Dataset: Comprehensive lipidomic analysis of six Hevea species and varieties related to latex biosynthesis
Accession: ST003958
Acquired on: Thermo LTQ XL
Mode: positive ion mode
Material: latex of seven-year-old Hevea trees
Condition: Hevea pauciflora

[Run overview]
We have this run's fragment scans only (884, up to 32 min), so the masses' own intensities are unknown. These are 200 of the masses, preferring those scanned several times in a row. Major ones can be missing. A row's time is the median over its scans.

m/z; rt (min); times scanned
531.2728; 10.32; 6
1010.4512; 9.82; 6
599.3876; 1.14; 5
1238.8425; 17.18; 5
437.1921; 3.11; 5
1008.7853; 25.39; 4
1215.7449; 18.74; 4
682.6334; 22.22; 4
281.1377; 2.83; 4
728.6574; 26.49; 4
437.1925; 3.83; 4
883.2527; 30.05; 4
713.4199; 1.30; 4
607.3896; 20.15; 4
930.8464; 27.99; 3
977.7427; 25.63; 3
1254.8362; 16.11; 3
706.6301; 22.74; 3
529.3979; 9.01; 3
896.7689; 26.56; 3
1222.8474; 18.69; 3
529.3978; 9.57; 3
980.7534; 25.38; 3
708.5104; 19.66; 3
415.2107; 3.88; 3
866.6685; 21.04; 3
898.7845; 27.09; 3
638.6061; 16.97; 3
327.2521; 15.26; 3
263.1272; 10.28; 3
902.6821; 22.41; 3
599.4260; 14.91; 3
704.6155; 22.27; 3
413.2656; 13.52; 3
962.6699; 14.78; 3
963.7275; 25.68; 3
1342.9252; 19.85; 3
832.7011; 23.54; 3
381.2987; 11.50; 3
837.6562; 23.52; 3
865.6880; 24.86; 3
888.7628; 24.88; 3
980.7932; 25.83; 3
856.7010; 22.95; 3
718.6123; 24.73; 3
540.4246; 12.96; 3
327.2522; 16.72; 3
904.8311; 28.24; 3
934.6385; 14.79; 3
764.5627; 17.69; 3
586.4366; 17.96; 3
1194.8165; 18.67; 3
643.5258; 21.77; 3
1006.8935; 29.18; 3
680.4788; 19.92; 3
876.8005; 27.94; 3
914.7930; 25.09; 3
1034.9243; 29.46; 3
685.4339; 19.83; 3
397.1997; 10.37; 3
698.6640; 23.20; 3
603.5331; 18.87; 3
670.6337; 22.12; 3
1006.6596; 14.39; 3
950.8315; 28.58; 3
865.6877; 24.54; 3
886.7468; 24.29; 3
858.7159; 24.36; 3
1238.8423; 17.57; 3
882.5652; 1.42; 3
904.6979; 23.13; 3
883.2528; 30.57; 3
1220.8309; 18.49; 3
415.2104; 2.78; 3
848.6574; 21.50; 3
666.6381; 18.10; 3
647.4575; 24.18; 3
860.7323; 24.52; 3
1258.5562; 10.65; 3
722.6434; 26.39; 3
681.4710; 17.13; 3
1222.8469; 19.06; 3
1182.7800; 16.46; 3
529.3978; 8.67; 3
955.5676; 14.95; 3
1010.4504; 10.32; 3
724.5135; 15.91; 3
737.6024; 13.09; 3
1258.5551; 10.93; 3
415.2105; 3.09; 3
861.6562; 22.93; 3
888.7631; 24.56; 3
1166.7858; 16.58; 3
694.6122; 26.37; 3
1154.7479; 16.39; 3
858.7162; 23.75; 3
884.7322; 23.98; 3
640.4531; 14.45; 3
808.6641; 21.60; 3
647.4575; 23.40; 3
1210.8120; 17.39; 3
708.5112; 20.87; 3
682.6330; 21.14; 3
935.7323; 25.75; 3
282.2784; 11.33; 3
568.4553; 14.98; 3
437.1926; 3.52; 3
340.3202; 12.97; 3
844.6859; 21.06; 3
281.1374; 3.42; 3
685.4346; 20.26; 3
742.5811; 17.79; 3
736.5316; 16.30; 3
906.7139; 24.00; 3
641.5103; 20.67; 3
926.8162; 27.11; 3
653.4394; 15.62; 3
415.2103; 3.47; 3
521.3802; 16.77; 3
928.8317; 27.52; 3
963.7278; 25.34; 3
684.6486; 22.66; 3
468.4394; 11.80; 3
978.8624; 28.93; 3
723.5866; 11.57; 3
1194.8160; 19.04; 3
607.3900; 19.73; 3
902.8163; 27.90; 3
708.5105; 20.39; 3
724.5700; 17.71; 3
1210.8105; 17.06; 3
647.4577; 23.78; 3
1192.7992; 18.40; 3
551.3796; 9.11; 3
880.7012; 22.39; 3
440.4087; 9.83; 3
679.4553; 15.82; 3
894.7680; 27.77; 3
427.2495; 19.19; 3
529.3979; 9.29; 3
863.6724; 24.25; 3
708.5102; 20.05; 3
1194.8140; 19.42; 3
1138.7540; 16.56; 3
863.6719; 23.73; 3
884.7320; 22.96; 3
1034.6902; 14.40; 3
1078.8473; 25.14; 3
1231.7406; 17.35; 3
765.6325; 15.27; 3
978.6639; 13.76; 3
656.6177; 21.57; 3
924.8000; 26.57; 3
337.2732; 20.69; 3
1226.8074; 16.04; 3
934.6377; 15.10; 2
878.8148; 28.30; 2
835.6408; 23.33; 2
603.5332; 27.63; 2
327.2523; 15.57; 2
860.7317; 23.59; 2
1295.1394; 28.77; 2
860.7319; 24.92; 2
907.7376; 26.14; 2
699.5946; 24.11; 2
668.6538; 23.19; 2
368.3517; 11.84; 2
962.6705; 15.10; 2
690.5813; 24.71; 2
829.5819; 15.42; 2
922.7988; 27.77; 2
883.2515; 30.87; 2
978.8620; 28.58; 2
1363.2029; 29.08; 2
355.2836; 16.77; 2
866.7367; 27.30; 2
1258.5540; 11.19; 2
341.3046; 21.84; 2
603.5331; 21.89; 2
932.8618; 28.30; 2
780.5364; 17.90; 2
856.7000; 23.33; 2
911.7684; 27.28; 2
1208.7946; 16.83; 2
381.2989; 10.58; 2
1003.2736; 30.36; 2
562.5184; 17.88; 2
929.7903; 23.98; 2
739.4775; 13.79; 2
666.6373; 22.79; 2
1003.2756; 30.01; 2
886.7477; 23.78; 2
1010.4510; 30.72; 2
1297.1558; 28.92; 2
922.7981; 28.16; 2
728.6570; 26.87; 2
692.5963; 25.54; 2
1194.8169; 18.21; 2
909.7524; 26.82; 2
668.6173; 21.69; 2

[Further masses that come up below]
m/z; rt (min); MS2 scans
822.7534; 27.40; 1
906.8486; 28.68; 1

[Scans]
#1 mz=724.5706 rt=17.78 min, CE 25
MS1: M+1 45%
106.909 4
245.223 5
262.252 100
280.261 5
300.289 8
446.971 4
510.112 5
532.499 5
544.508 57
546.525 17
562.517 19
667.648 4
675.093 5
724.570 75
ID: A weak lead: HexCer 36:3;O2, C42H77NO8, [M+H]+. Confidence 0.62.
Peak assignments: 724.570: C42H78NO8+ (precursor); 562.517: C36H68NO3+; 544.508: C36H66NO2+; 300.289: C18H38NO2+; 280.261: C18H34NO+; 262.252: C18H32N+

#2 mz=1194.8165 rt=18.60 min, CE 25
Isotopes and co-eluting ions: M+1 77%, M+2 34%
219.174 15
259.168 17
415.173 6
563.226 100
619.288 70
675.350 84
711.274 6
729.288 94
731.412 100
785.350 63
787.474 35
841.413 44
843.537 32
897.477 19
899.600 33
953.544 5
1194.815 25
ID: Best structure, with high confidence: Antioxidant 1010, CC(C)(C)c1cc(CCC(=O)OCC(COC(=O)CCc2cc(C(C)(C)C)c(O)c(C(C)(C)C)c2)(COC(=O)CCc2cc(C(C)(C)C)c(O)c(C(C)(C)C)c2)COC(=O)CCc2cc(C(C)(C)C)c(O)c(C(C)(C)C)c2)cc(C(C)(C)C)c1O (C73H108O12, [M+NH4]+). Confidence 0.94.
Peak assignments: 1194.815: C73H112NO12+ (precursor); 899.600: C56H83O9+; 843.537: C52H75O9+; 841.413: C49H61O12+; 787.474: C48H67O9+; 785.350: C45H53O12+; 731.412: C44H59O9+; 729.288: C41H45O12+; 675.350: C40H51O9+; 415.173: C23H27O7+; 259.168: C17H23O2+; 219.174: C15H23O+ from *Cc1cc(C(C)(C)C)c(O)c(C(C)(C)C)c1

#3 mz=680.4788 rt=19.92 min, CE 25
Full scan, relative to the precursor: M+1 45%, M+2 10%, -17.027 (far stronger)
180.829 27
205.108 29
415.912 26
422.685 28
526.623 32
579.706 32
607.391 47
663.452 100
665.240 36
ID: [M+NH4]+ of C42H63O4P, probably Tris(2,4-di-tert-butylphenyl)phosphate, CC(C)(C)c1ccc(OP(=O)(Oc2ccc(C(C)(C)C)cc2C(C)(C)C)Oc2ccc(C(C)(C)C)cc2C(C)(C)C)c(C(C)(C)C)c1. Much of the strong signal is not assigned to this ion.

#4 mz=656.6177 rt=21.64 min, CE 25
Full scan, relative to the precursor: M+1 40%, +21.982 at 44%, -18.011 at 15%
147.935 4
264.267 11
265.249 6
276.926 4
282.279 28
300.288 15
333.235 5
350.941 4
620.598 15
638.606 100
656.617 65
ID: A weak lead: Cer 40:0;O4, C40H81NO5, [M+H]+. Confidence 0.53.
Peak assignments: 656.617: C40H82NO5+ (precursor); 638.606: C40H80NO4+; 300.288: C18H38NO2+; 282.279: C18H36NO+; 264.267: C18H34N+

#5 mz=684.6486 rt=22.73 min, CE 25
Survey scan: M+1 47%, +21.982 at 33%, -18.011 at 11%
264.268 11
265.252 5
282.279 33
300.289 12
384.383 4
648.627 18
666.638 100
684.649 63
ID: A weak lead: Cer 42:0;O4, C42H85NO5, [M+H]+. Confidence 0.57.
Peak assignments: 684.649: C42H86NO5+ (precursor); 666.638: C42H84NO4+; 648.627: C42H82NO3+

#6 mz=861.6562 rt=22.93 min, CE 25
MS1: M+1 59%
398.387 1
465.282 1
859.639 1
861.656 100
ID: Tentatively CCCCCC=CCC=CCCCCCCCC(=O)OCC1OC(OC2CCC3(C)C(=CCC4C3CCC3(C)C(C(C)CCC(CC)C(C)C)CCC43)C2)C(O)C(O)C1O or a related isomer (C53H90O7, [M+Na]+). This ion alone may not settle the call. Confidence 0.59.
Peak assignments: 861.656: C53H90NaO7+ (precursor); 465.282: C26H41O7+

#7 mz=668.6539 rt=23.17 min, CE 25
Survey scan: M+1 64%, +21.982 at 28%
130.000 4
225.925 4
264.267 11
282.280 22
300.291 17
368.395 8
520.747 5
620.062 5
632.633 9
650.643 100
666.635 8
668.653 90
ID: Probably Cer 42:0;O3, C42H85NO4, as [M+H]+. This scan alone may not settle the call. Confidence 0.71.
Peak assignments: 668.653: C42H86NO4+ (precursor); 650.643: C42H84NO3+; 632.633: C42H82NO2+; 264.267: C18H34N+

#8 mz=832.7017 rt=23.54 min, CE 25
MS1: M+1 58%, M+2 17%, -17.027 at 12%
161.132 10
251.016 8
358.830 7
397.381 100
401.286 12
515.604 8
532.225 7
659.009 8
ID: Sitoindoside I, CCCCCCCCCCCCCCCC(=O)OCC1OC(OC2CCC3(C)C(=CCC4C3CCC3(C)C(C(C)CCC(CC)C(C)C)CCC43)C2)C(O)C(O)C1O or a close isomer (C51H90O7, [M+NH4]+). Confidence 0.91.
Chance of each structure for C51H90O7 [M+NH4]+: 0.15 Sitoindoside I, CCCCCCCCCCCCCCCC(=O)OCC1OC(OC2CCC3(C)C(=CCC4C3CCC3(C)C(C(C)CCC(CC)C(C)C)CCC43)C2)C(O)C(O)C1O; 0.07 CCC(CCC(C)C1CCC2C3CC=C4CC(OC5OC(COC(=O)CCCCCCCCCCCCC(C)C)C(O)C(O)C5O)CCC4(C)C3CCC12C)C(C)C; 0.04 CCCCCCCCCCCCCCCC(=O)OC1C(CO)OC(OC2CCC3(C)C(=CCC4C3CCC3(C)C(C(C)CCC(CC)C(C)C)CCC43)C2)C(O)C1O; 0.03 CCCCCCCCCCCCCCCC(=O)OC1C(O)C(CO)OC(OC2CCC3(C)C(=CCC4C3CCC3(C)C(C(C)CCC(CC)C(C)C)CCC43)C2)C1O; 0.71 none of these
Peak assignments: 397.381: C29H49+; 161.132: C12H17+

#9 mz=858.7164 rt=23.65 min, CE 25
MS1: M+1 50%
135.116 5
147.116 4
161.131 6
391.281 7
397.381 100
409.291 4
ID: Sitoindoside II, CCCCCCCCC=CCCCCCCCC(=O)OCC1OC(OC2CCC3(C)C(=CCC4C3CCC3(C)C(C(C)CCC(CC)C(C)C)CCC43)C2)C(O)C(O)C1O or a close isomer (C53H92O7, [M+NH4]+). Confidence 0.94.
Chance of each structure for C53H92O7 [M+NH4]+: 0.45 Sitoindoside II, CCCCCCCCC=CCCCCCCCC(=O)OCC1OC(OC2CCC3(C)C(=CCC4C3CCC3(C)C(C(C)CCC(CC)C(C)C)CCC43)C2)C(O)C(O)C1O; 0.55 none of these
Peak assignments: 397.381: C29H49+; 391.281: C24H39O4+; 161.131: C12H17+; 147.116: C11H15+; 135.116: C10H15+

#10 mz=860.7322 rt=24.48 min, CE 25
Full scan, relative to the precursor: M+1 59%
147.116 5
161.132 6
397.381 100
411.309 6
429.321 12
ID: Level 3: C53H94O7 | [M+NH4]+ | CCCCCCCCCCCCCCCCCC(=O)OCC1OC(OC2CCC3(C)C(=CCC4C3CCC3(C)C(C(C)CCC(CC)C(C)C)CCC43)C2)C(O)C(O)C1O or isomer Branching and double-bond position are not determined by this spectrum.
Peak assignments: 429.321: C27H43NO3+•; 411.309: C24H43O5+; 397.381: C29H49+; 161.132: C12H17+; 147.116: C11H15+

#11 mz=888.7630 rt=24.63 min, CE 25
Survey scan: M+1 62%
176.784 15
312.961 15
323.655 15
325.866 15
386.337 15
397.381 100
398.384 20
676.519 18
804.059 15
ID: Likely CCCCCCCCCCCCCCCCCCCC(=O)OCC1OC(OC2CCC3(C)C(=CCC4C3CCC3(C)C(C(C)CCC(CC)C(C)C)CCC43)C2)C(O)C(O)C1O or a close isomer (C55H98O7, [M+NH4]+). Confidence 0.72.
Chance of each structure for C55H98O7 [M+NH4]+: 0.44 CCCCCCCCCCCCCCCCCCCC(=O)OCC1OC(OC2CCC3(C)C(=CCC4C3CCC3(C)C(C(C)CCC(CC)C(C)C)CCC43)C2)C(O)C(O)C1O; 0.15 CCCCCCCCCCCCCCCCCCCC(=O)OC1C(CO)OC(OC2CCC3(C)C(=CCC4C3CCC3(C)C(C(C)CCC(CC)C(C)C)CCC43)C2)C(O)C1O; 0.41 none of these
Peak assignments: 397.381: C29H49+

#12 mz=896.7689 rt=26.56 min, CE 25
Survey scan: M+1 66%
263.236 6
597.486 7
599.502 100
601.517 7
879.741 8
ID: [M+NH4]+ of TG 54:6, C57H98O6 (rule-based lipid annotation).
Peak assignments: 879.741: C57H99O6+; 601.517: C39H69O4+; 599.502: C39H67O4+; 597.486: C39H65O4+; 263.236: C18H31O+

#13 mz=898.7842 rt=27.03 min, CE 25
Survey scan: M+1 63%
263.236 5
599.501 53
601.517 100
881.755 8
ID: triacylglycerol; TG 54:5; C57H100O6; [M+NH4]+.
Peak assignments: 881.755: C57H101O6+; 601.517: C39H69O4+; 599.501: C39H67O4+; 263.236: C18H31O+

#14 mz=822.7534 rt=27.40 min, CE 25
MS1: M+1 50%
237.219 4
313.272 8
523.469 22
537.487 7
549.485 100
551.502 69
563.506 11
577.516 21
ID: Level 3: TG 48:1 | C51H96O6 | [M+NH4]+.
Peak assignments: 577.516: C37H69O4+; 551.502: C35H67O4+; 549.485: C35H65O4+; 523.469: C33H63O4+; 313.272: C19H37O3+; 237.219: C16H29O+

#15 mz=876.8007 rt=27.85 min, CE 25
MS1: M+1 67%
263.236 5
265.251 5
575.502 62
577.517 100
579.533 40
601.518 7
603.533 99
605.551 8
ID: Lipid: TG 52:2 (C55H102O6, [M+NH4]+).
Peak assignments: 603.533: C39H71O4+; 579.533: C37H71O4+; 577.517: C37H69O4+; 575.502: C37H67O4+; 265.251: C18H33O+; 263.236: C18H31O+

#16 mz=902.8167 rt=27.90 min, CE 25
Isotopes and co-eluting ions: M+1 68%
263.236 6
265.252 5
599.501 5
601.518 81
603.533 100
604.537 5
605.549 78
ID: Lipid: TG 54:3 (C57H104O6, [M+NH4]+).
Peak assignments: 605.549: C39H73O4+; 603.533: C39H71O4+; 601.518: C39H69O4+; 265.252: C18H33O+; 263.236: C18H31O+

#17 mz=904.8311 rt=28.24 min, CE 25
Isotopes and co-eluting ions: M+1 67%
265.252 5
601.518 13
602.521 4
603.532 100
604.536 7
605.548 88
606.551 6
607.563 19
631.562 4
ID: [M+NH4]+ of TG 54:2, C57H106O6 (rule-based lipid annotation).
Peak assignments: 631.562: C41H75O4+; 607.563: C39H75O4+; 605.548: C39H73O4+; 603.532: C39H71O4+; 265.252: C18H33O+

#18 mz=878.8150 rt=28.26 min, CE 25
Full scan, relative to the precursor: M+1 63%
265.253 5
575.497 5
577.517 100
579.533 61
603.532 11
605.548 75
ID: triacylglycerol; TG 52:1; C55H104O6; [M+NH4]+.
Peak assignments: 605.548: C39H73O4+; 579.533: C37H71O4+; 577.517: C37H69O4+

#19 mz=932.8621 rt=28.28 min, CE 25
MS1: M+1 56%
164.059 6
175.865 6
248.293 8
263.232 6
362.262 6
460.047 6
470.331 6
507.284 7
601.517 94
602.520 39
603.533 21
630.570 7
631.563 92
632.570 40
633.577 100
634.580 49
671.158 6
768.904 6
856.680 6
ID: [M+NH4]+ of TG 56:2, C59H110O6 (rule-based lipid annotation).
Peak assignments: 633.577: C41H77O4+; 632.570: C41H76O4+•; 631.563: C41H75O4+; 603.533: C39H71O4+

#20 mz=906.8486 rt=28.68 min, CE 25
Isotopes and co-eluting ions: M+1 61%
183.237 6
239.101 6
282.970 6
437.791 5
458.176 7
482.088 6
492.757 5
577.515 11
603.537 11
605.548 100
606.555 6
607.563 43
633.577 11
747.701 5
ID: [M+NH4]+ of TG 54:1, C57H108O6 (rule-based lipid annotation).
Peak assignments: 633.577: C41H77O4+; 607.563: C39H75O4+; 605.548: C39H73O4+; 577.515: C37H69O4+

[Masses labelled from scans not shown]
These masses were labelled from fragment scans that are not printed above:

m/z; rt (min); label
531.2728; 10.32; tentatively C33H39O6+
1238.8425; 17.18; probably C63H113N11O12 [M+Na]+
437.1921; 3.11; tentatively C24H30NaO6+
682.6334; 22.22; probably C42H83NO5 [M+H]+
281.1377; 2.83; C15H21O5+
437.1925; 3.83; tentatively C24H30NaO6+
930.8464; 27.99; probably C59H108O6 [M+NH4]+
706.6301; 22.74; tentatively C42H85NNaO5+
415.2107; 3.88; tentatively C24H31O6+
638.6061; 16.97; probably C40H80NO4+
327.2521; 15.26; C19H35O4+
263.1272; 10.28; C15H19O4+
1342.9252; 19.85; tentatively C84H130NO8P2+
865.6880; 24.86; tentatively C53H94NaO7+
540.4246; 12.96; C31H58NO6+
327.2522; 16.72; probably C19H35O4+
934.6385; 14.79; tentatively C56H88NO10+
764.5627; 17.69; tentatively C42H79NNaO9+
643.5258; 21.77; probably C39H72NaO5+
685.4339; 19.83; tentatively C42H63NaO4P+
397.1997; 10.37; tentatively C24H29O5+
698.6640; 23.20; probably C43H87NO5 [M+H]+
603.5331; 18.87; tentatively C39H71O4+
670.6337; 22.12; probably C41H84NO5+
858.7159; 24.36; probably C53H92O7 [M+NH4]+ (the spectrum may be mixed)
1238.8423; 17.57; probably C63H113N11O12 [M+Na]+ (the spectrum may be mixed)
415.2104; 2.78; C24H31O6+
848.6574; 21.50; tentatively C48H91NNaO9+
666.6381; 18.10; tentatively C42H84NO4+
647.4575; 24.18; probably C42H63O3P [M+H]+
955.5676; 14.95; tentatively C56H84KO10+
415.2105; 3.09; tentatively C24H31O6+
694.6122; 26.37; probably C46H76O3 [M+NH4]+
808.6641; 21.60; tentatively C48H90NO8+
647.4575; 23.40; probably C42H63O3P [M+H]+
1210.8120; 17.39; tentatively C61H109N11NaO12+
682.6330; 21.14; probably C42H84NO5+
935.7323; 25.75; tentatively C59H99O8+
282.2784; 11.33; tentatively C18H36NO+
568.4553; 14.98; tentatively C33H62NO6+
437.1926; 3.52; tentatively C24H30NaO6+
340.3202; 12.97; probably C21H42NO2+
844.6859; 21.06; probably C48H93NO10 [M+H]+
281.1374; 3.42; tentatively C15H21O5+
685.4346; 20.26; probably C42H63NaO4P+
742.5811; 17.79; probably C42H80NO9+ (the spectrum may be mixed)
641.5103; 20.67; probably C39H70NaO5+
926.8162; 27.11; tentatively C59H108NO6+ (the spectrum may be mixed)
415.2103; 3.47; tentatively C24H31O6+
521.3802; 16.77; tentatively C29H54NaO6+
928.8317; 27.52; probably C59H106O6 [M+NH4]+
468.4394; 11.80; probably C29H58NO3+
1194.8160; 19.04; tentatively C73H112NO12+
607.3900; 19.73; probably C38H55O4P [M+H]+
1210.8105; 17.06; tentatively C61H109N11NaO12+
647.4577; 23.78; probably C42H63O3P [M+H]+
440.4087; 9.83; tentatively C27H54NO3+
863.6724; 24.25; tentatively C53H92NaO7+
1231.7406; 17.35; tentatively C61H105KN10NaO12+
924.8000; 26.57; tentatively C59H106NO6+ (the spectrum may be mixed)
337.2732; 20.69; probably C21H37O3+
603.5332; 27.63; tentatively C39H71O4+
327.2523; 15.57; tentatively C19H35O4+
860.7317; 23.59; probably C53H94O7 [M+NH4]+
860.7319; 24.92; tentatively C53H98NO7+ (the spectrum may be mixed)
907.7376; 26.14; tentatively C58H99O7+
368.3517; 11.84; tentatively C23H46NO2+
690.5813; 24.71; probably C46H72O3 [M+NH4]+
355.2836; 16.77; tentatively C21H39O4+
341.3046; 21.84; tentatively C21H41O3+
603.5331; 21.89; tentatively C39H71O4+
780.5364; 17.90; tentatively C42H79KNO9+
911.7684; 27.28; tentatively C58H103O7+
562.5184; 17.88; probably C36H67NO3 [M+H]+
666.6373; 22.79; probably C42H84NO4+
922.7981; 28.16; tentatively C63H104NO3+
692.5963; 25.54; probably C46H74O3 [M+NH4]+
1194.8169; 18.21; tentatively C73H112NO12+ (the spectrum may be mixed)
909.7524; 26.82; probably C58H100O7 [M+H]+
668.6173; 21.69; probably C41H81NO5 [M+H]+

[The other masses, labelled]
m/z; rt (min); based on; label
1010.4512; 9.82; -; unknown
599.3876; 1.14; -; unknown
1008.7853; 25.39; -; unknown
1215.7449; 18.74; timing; probably [M+K]+ of the molecule that gives 1194.8165 (Antioxidant 1010), usually a lab contaminant
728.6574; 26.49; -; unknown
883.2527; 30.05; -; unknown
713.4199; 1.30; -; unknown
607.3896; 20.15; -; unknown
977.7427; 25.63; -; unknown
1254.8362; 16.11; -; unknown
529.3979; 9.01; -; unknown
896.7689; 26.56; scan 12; TG 54:6, C57H98O6 [M+NH4]+
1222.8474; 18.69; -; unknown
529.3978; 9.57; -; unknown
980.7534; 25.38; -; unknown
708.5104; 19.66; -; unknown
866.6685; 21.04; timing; probably [M+Na]+ of the molecule that gives 844.6859 (C48H93NO10)
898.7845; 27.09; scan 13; TG 54:5, C57H100O6 [M+NH4]+
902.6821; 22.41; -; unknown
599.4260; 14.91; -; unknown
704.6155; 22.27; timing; probably [M+Na]+ of the molecule that gives 682.6334 (C42H83NO5)
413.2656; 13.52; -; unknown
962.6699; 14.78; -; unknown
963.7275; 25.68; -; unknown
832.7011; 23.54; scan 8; Sitoindoside I or an isomer, C51H90O7 [M+NH4]+
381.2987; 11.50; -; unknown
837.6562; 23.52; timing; probably [M+Na]+ of the molecule that gives 832.7011 (Sitoindoside I or an isomer)
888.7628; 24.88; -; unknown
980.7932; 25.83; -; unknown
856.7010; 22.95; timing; probably [M+NH4]+ of the molecule that gives 861.6562 (C53H90O7)
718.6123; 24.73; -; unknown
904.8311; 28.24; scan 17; TG 54:2, C57H106O6 [M+NH4]+
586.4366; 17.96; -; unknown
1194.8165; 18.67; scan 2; Antioxidant 1010, C73H108O12 [M+NH4]+, usually a lab contaminant
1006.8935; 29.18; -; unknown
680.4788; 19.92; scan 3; likely Tris(2,4-di-tert-butylphenyl)phosphate, C42H63O4P [M+NH4]+ (the spectrum may be mixed), usually a lab contaminant
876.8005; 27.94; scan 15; TG 52:2, C55H102O6 [M+NH4]+
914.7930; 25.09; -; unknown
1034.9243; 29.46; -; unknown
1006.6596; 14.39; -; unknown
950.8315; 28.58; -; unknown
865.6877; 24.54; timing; probably [M+Na]+ of the molecule that gives 860.7323 (C53H94O7)
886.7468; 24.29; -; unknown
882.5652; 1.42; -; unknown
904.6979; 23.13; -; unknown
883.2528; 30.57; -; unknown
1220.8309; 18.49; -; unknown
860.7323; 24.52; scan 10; tentatively CCCCCCCCCCCCCCCCCC(=O)OCC1OC(OC2CCC3(C)C(=CCC4C3CCC3(C)C(C(C)CCC(CC)C(C)C)CCC43)C2)C(O)C(O)C1O or an isomer, C53H94O7 [M+NH4]+
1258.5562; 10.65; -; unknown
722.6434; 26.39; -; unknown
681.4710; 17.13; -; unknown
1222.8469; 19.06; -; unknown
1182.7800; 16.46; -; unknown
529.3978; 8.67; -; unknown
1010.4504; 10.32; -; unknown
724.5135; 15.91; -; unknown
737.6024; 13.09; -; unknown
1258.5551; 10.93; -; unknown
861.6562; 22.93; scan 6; tentatively CCCCCC=CCC=CCCCCCCCC(=O)OCC1OC(OC2CCC3(C)C(=CCC4C3CCC3(C)C(C(C)CCC(CC)C(C)C)CCC43)C2)C(O)C(O)C1O or an isomer, C53H90O7 [M+Na]+
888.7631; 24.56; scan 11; likely CCCCCCCCCCCCCCCCCCCC(=O)OCC1OC(OC2CCC3(C)C(=CCC4C3CCC3(C)C(C(C)CCC(CC)C(C)C)CCC43)C2)C(O)C(O)C1O or an isomer, C55H98O7 [M+NH4]+
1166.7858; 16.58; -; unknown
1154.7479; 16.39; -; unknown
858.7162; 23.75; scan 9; Sitoindoside II or an isomer, C53H92O7 [M+NH4]+
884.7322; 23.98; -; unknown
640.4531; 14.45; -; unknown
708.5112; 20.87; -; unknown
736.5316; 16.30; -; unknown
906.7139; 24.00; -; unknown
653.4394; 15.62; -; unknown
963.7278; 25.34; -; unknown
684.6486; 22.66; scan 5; tentatively Cer 42:0;O4, C42H85NO5 [M+H]+
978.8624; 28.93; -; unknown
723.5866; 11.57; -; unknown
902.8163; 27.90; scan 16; TG 54:3, C57H104O6 [M+NH4]+
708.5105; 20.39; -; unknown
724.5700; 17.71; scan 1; tentatively HexCer 36:3;O2, C42H77NO8 [M+H]+
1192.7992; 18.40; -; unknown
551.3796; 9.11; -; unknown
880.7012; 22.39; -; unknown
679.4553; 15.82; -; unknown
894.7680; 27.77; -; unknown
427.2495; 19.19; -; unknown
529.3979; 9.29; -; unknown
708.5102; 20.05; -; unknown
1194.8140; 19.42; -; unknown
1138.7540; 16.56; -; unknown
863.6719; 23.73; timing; probably [M+Na]+ of the molecule that gives 858.7162 (Sitoindoside II or an isomer)
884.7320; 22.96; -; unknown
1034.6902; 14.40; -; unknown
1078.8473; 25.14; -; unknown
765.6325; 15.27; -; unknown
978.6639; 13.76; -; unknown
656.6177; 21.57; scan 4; tentatively Cer 40:0;O4, C40H81NO5 [M+H]+
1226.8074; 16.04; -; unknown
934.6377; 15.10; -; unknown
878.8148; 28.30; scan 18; TG 52:1, C55H104O6 [M+NH4]+
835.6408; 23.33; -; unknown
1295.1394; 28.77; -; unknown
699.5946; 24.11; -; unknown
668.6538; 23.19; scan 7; likely Cer 42:0;O3, C42H85NO4 [M+H]+
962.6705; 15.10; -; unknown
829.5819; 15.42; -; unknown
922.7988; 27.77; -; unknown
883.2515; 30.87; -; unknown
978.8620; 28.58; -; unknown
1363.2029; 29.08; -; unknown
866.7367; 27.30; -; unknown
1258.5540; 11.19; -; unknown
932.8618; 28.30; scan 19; TG 56:2, C59H110O6 [M+NH4]+
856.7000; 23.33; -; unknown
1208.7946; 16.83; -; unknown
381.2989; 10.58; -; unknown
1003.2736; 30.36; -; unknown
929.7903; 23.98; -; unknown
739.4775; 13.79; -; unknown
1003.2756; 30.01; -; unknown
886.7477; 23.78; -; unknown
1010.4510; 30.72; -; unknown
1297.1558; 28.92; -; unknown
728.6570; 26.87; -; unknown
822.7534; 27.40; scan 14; TG 48:1, C51H96O6 [M+NH4]+
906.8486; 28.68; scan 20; TG 54:1, C57H108O6 [M+NH4]+

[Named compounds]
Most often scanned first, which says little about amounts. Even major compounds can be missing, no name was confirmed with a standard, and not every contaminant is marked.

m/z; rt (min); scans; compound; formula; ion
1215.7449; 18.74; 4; Antioxidant 1010, usually a lab contaminant; C73H108O12; probably [M+K]+
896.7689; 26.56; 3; TG 54:6; C57H98O6; [M+NH4]+
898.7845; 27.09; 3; TG 54:5; C57H100O6; [M+NH4]+
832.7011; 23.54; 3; Sitoindoside I or an isomer; C51H90O7; [M+NH4]+
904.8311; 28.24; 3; TG 54:2; C57H106O6; [M+NH4]+
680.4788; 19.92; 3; likely Tris(2,4-di-tert-butylphenyl)phosphate (the spectrum may be mixed), usually a lab contaminant; C42H63O4P; [M+NH4]+
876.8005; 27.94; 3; TG 52:2; C55H102O6; [M+NH4]+
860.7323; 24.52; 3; tentatively CCCCCCCCCCCCCCCCCC(=O)OCC1OC(OC2CCC3(C)C(=CCC4C3CCC3(C)C(C(C)CCC(CC)C(C)C)CCC43)C2)C(O)C(O)C1O or an isomer; C53H94O7; [M+NH4]+
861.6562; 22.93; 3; tentatively CCCCCC=CCC=CCCCCCCCC(=O)OCC1OC(OC2CCC3(C)C(=CCC4C3CCC3(C)C(C(C)CCC(CC)C(C)C)CCC43)C2)C(O)C(O)C1O or an isomer; C53H90O7; [M+Na]+
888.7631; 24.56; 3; likely CCCCCCCCCCCCCCCCCCCC(=O)OCC1OC(OC2CCC3(C)C(=CCC4C3CCC3(C)C(C(C)CCC(CC)C(C)C)CCC43)C2)C(O)C(O)C1O or an isomer; C55H98O7; [M+NH4]+
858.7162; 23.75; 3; Sitoindoside II or an isomer; C53H92O7; [M+NH4]+
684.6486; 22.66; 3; tentatively Cer 42:0;O4; C42H85NO5; [M+H]+
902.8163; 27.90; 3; TG 54:3; C57H104O6; [M+NH4]+
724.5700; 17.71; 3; tentatively HexCer 36:3;O2; C42H77NO8; [M+H]+
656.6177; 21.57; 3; tentatively Cer 40:0;O4; C40H81NO5; [M+H]+
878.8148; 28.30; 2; TG 52:1; C55H104O6; [M+NH4]+
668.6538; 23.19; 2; likely Cer 42:0;O3; C42H85NO4; [M+H]+
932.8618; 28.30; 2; TG 56:2; C59H110O6; [M+NH4]+
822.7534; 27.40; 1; TG 48:1; C51H96O6; [M+NH4]+
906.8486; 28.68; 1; TG 54:1; C57H108O6; [M+NH4]+

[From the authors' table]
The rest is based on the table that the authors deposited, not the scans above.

Positive-mode lipids in latex of Hevea pauciflora

Latex was tapped from seven-year-old Hevea pauciflora trees in a Hevea species collection in Indonesia. This wild relative of the rubber tree makes latex that is not used commercially. Lipids were extracted with chloroform and methanol and measured by reversed-phase LC-MS/MS in positive ion mode, which mainly captures neutral lipids, steryl glycosides, ceramides and galactolipids.

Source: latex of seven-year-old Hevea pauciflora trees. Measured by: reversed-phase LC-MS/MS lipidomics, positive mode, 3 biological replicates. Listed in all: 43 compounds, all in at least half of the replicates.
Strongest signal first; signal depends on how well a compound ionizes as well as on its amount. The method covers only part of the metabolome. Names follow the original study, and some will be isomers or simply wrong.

| rank | name | found in |
| --- | --- | --- |
| 1 | TG 18:1_18:1_18:2 | 3/3 |
| 2 | TG 18:1_18:2_18:2 | 3/3 |
| 3 | ASG 29:1;O;Hex;FA 18:0 | 3/3 |
| 4 | TG 18:0_18:1_18:2 | 3/3 |
| 5 | TG 18:2_18:2_18:2 | 3/3 |
| 6 | TG 20:0_18:1_18:2 | 3/3 |
| 7 | ASG 29:1;O;Hex;FA 20:0 | 3/3 |
| 8 | TG 16:0_18:2_18:2 | 3/3 |
| 9 | TG 16:0_18:1_18:2 | 3/3 |
| 10 | ASG 29:1;O;Hex;FA 18:2 | 3/3 |
| 11 | ASG 29:1;O;Hex;FA 18:1 | 3/3 |
| 12 | Cer 18:0;O3/24:0;O | 3/3 |
| 13 | ASG 29:1;O;Hex;FA 20:2 | 3/3 |
| 14 | TG 16:0_18:1_18:1 | 3/3 |
| 15 | TG 18:0_18:1_18:1 | 3/3 |
| 16 | TG 20:0_18:1_18:1 | 3/3 |
| 17 | Cer 18:1;O3/24:0;(2OH) | 3/3 |
| 18 | DG 18:0_18:2 | 3/3 |
| 19 | HexCer 18:1;O3/24:0;(2OH) | 3/3 |
| 20 | TG 18:2_18:2_18:3 | 3/3 |
| 21 | ASG 29:1;O;Hex;FA 22:2 | 3/3 |
| 22 | HexCer 18:2;O2/18:0;O | 3/3 |
| 23 | DG 18:1_18:2 | 3/3 |
| 24 | Cer 18:0;O3/25:0;(2OH) | 3/3 |
| 25 | DGDG 18:0_18:2 | 3/3 |
| 26 | Cer 18:0;O3/23:0;O | 3/3 |
| 27 | ASG 29:1;O;Hex;FA 20:4 | 3/3 |
| 28 | DG 18:0_18:1 | 3/3 |
| 29 | HexCer 18:2;O2/24:0;O | 3/3 |
| 30 | ASG 29:2;O;Hex;FA 18:2 | 3/3 |
| 31 | ASG 29:1;O;Hex;FA 18:3 | 3/3 |
| 32 | HexCer 18:1;O3/26:0;(2OH) | 3/3 |
| 33 | DGDG 18:1_18:2 | 3/3 |
| 34 | Cer 18:1;O3/23:0;(2OH) | 3/3 |
| 35 | DGDG 18:0_18:1 | 3/3 |
| 36 | HexCer 18:1;O3/23:0;(2OH) | 3/3 |
| 37 | HexCer 18:1;O3/25:0;(2OH) | 3/3 |
| 38 | Cer 18:1;O3/22:0;(2OH) | 2/3 |
| 39 | HexCer 18:2;O2/16:0;O | 3/3 |
| 40 | HexCer 18:2;O2/20:0;O | 3/3 |
| 41 | ST 29:1;O | 3/3 |
| 42 | DGDG 18:2_18:2 | 3/3 |
| 43 | DGGA 18:2_18:2 | 3/3 |

Triacylglycerols and acylated hexosyl sitosterols are intermixed at the top of the list. A phytoceramide with a 24-carbon hydroxylated acyl chain is the leading sphingolipid, which fits the trihydroxy-base ceramides common in plants.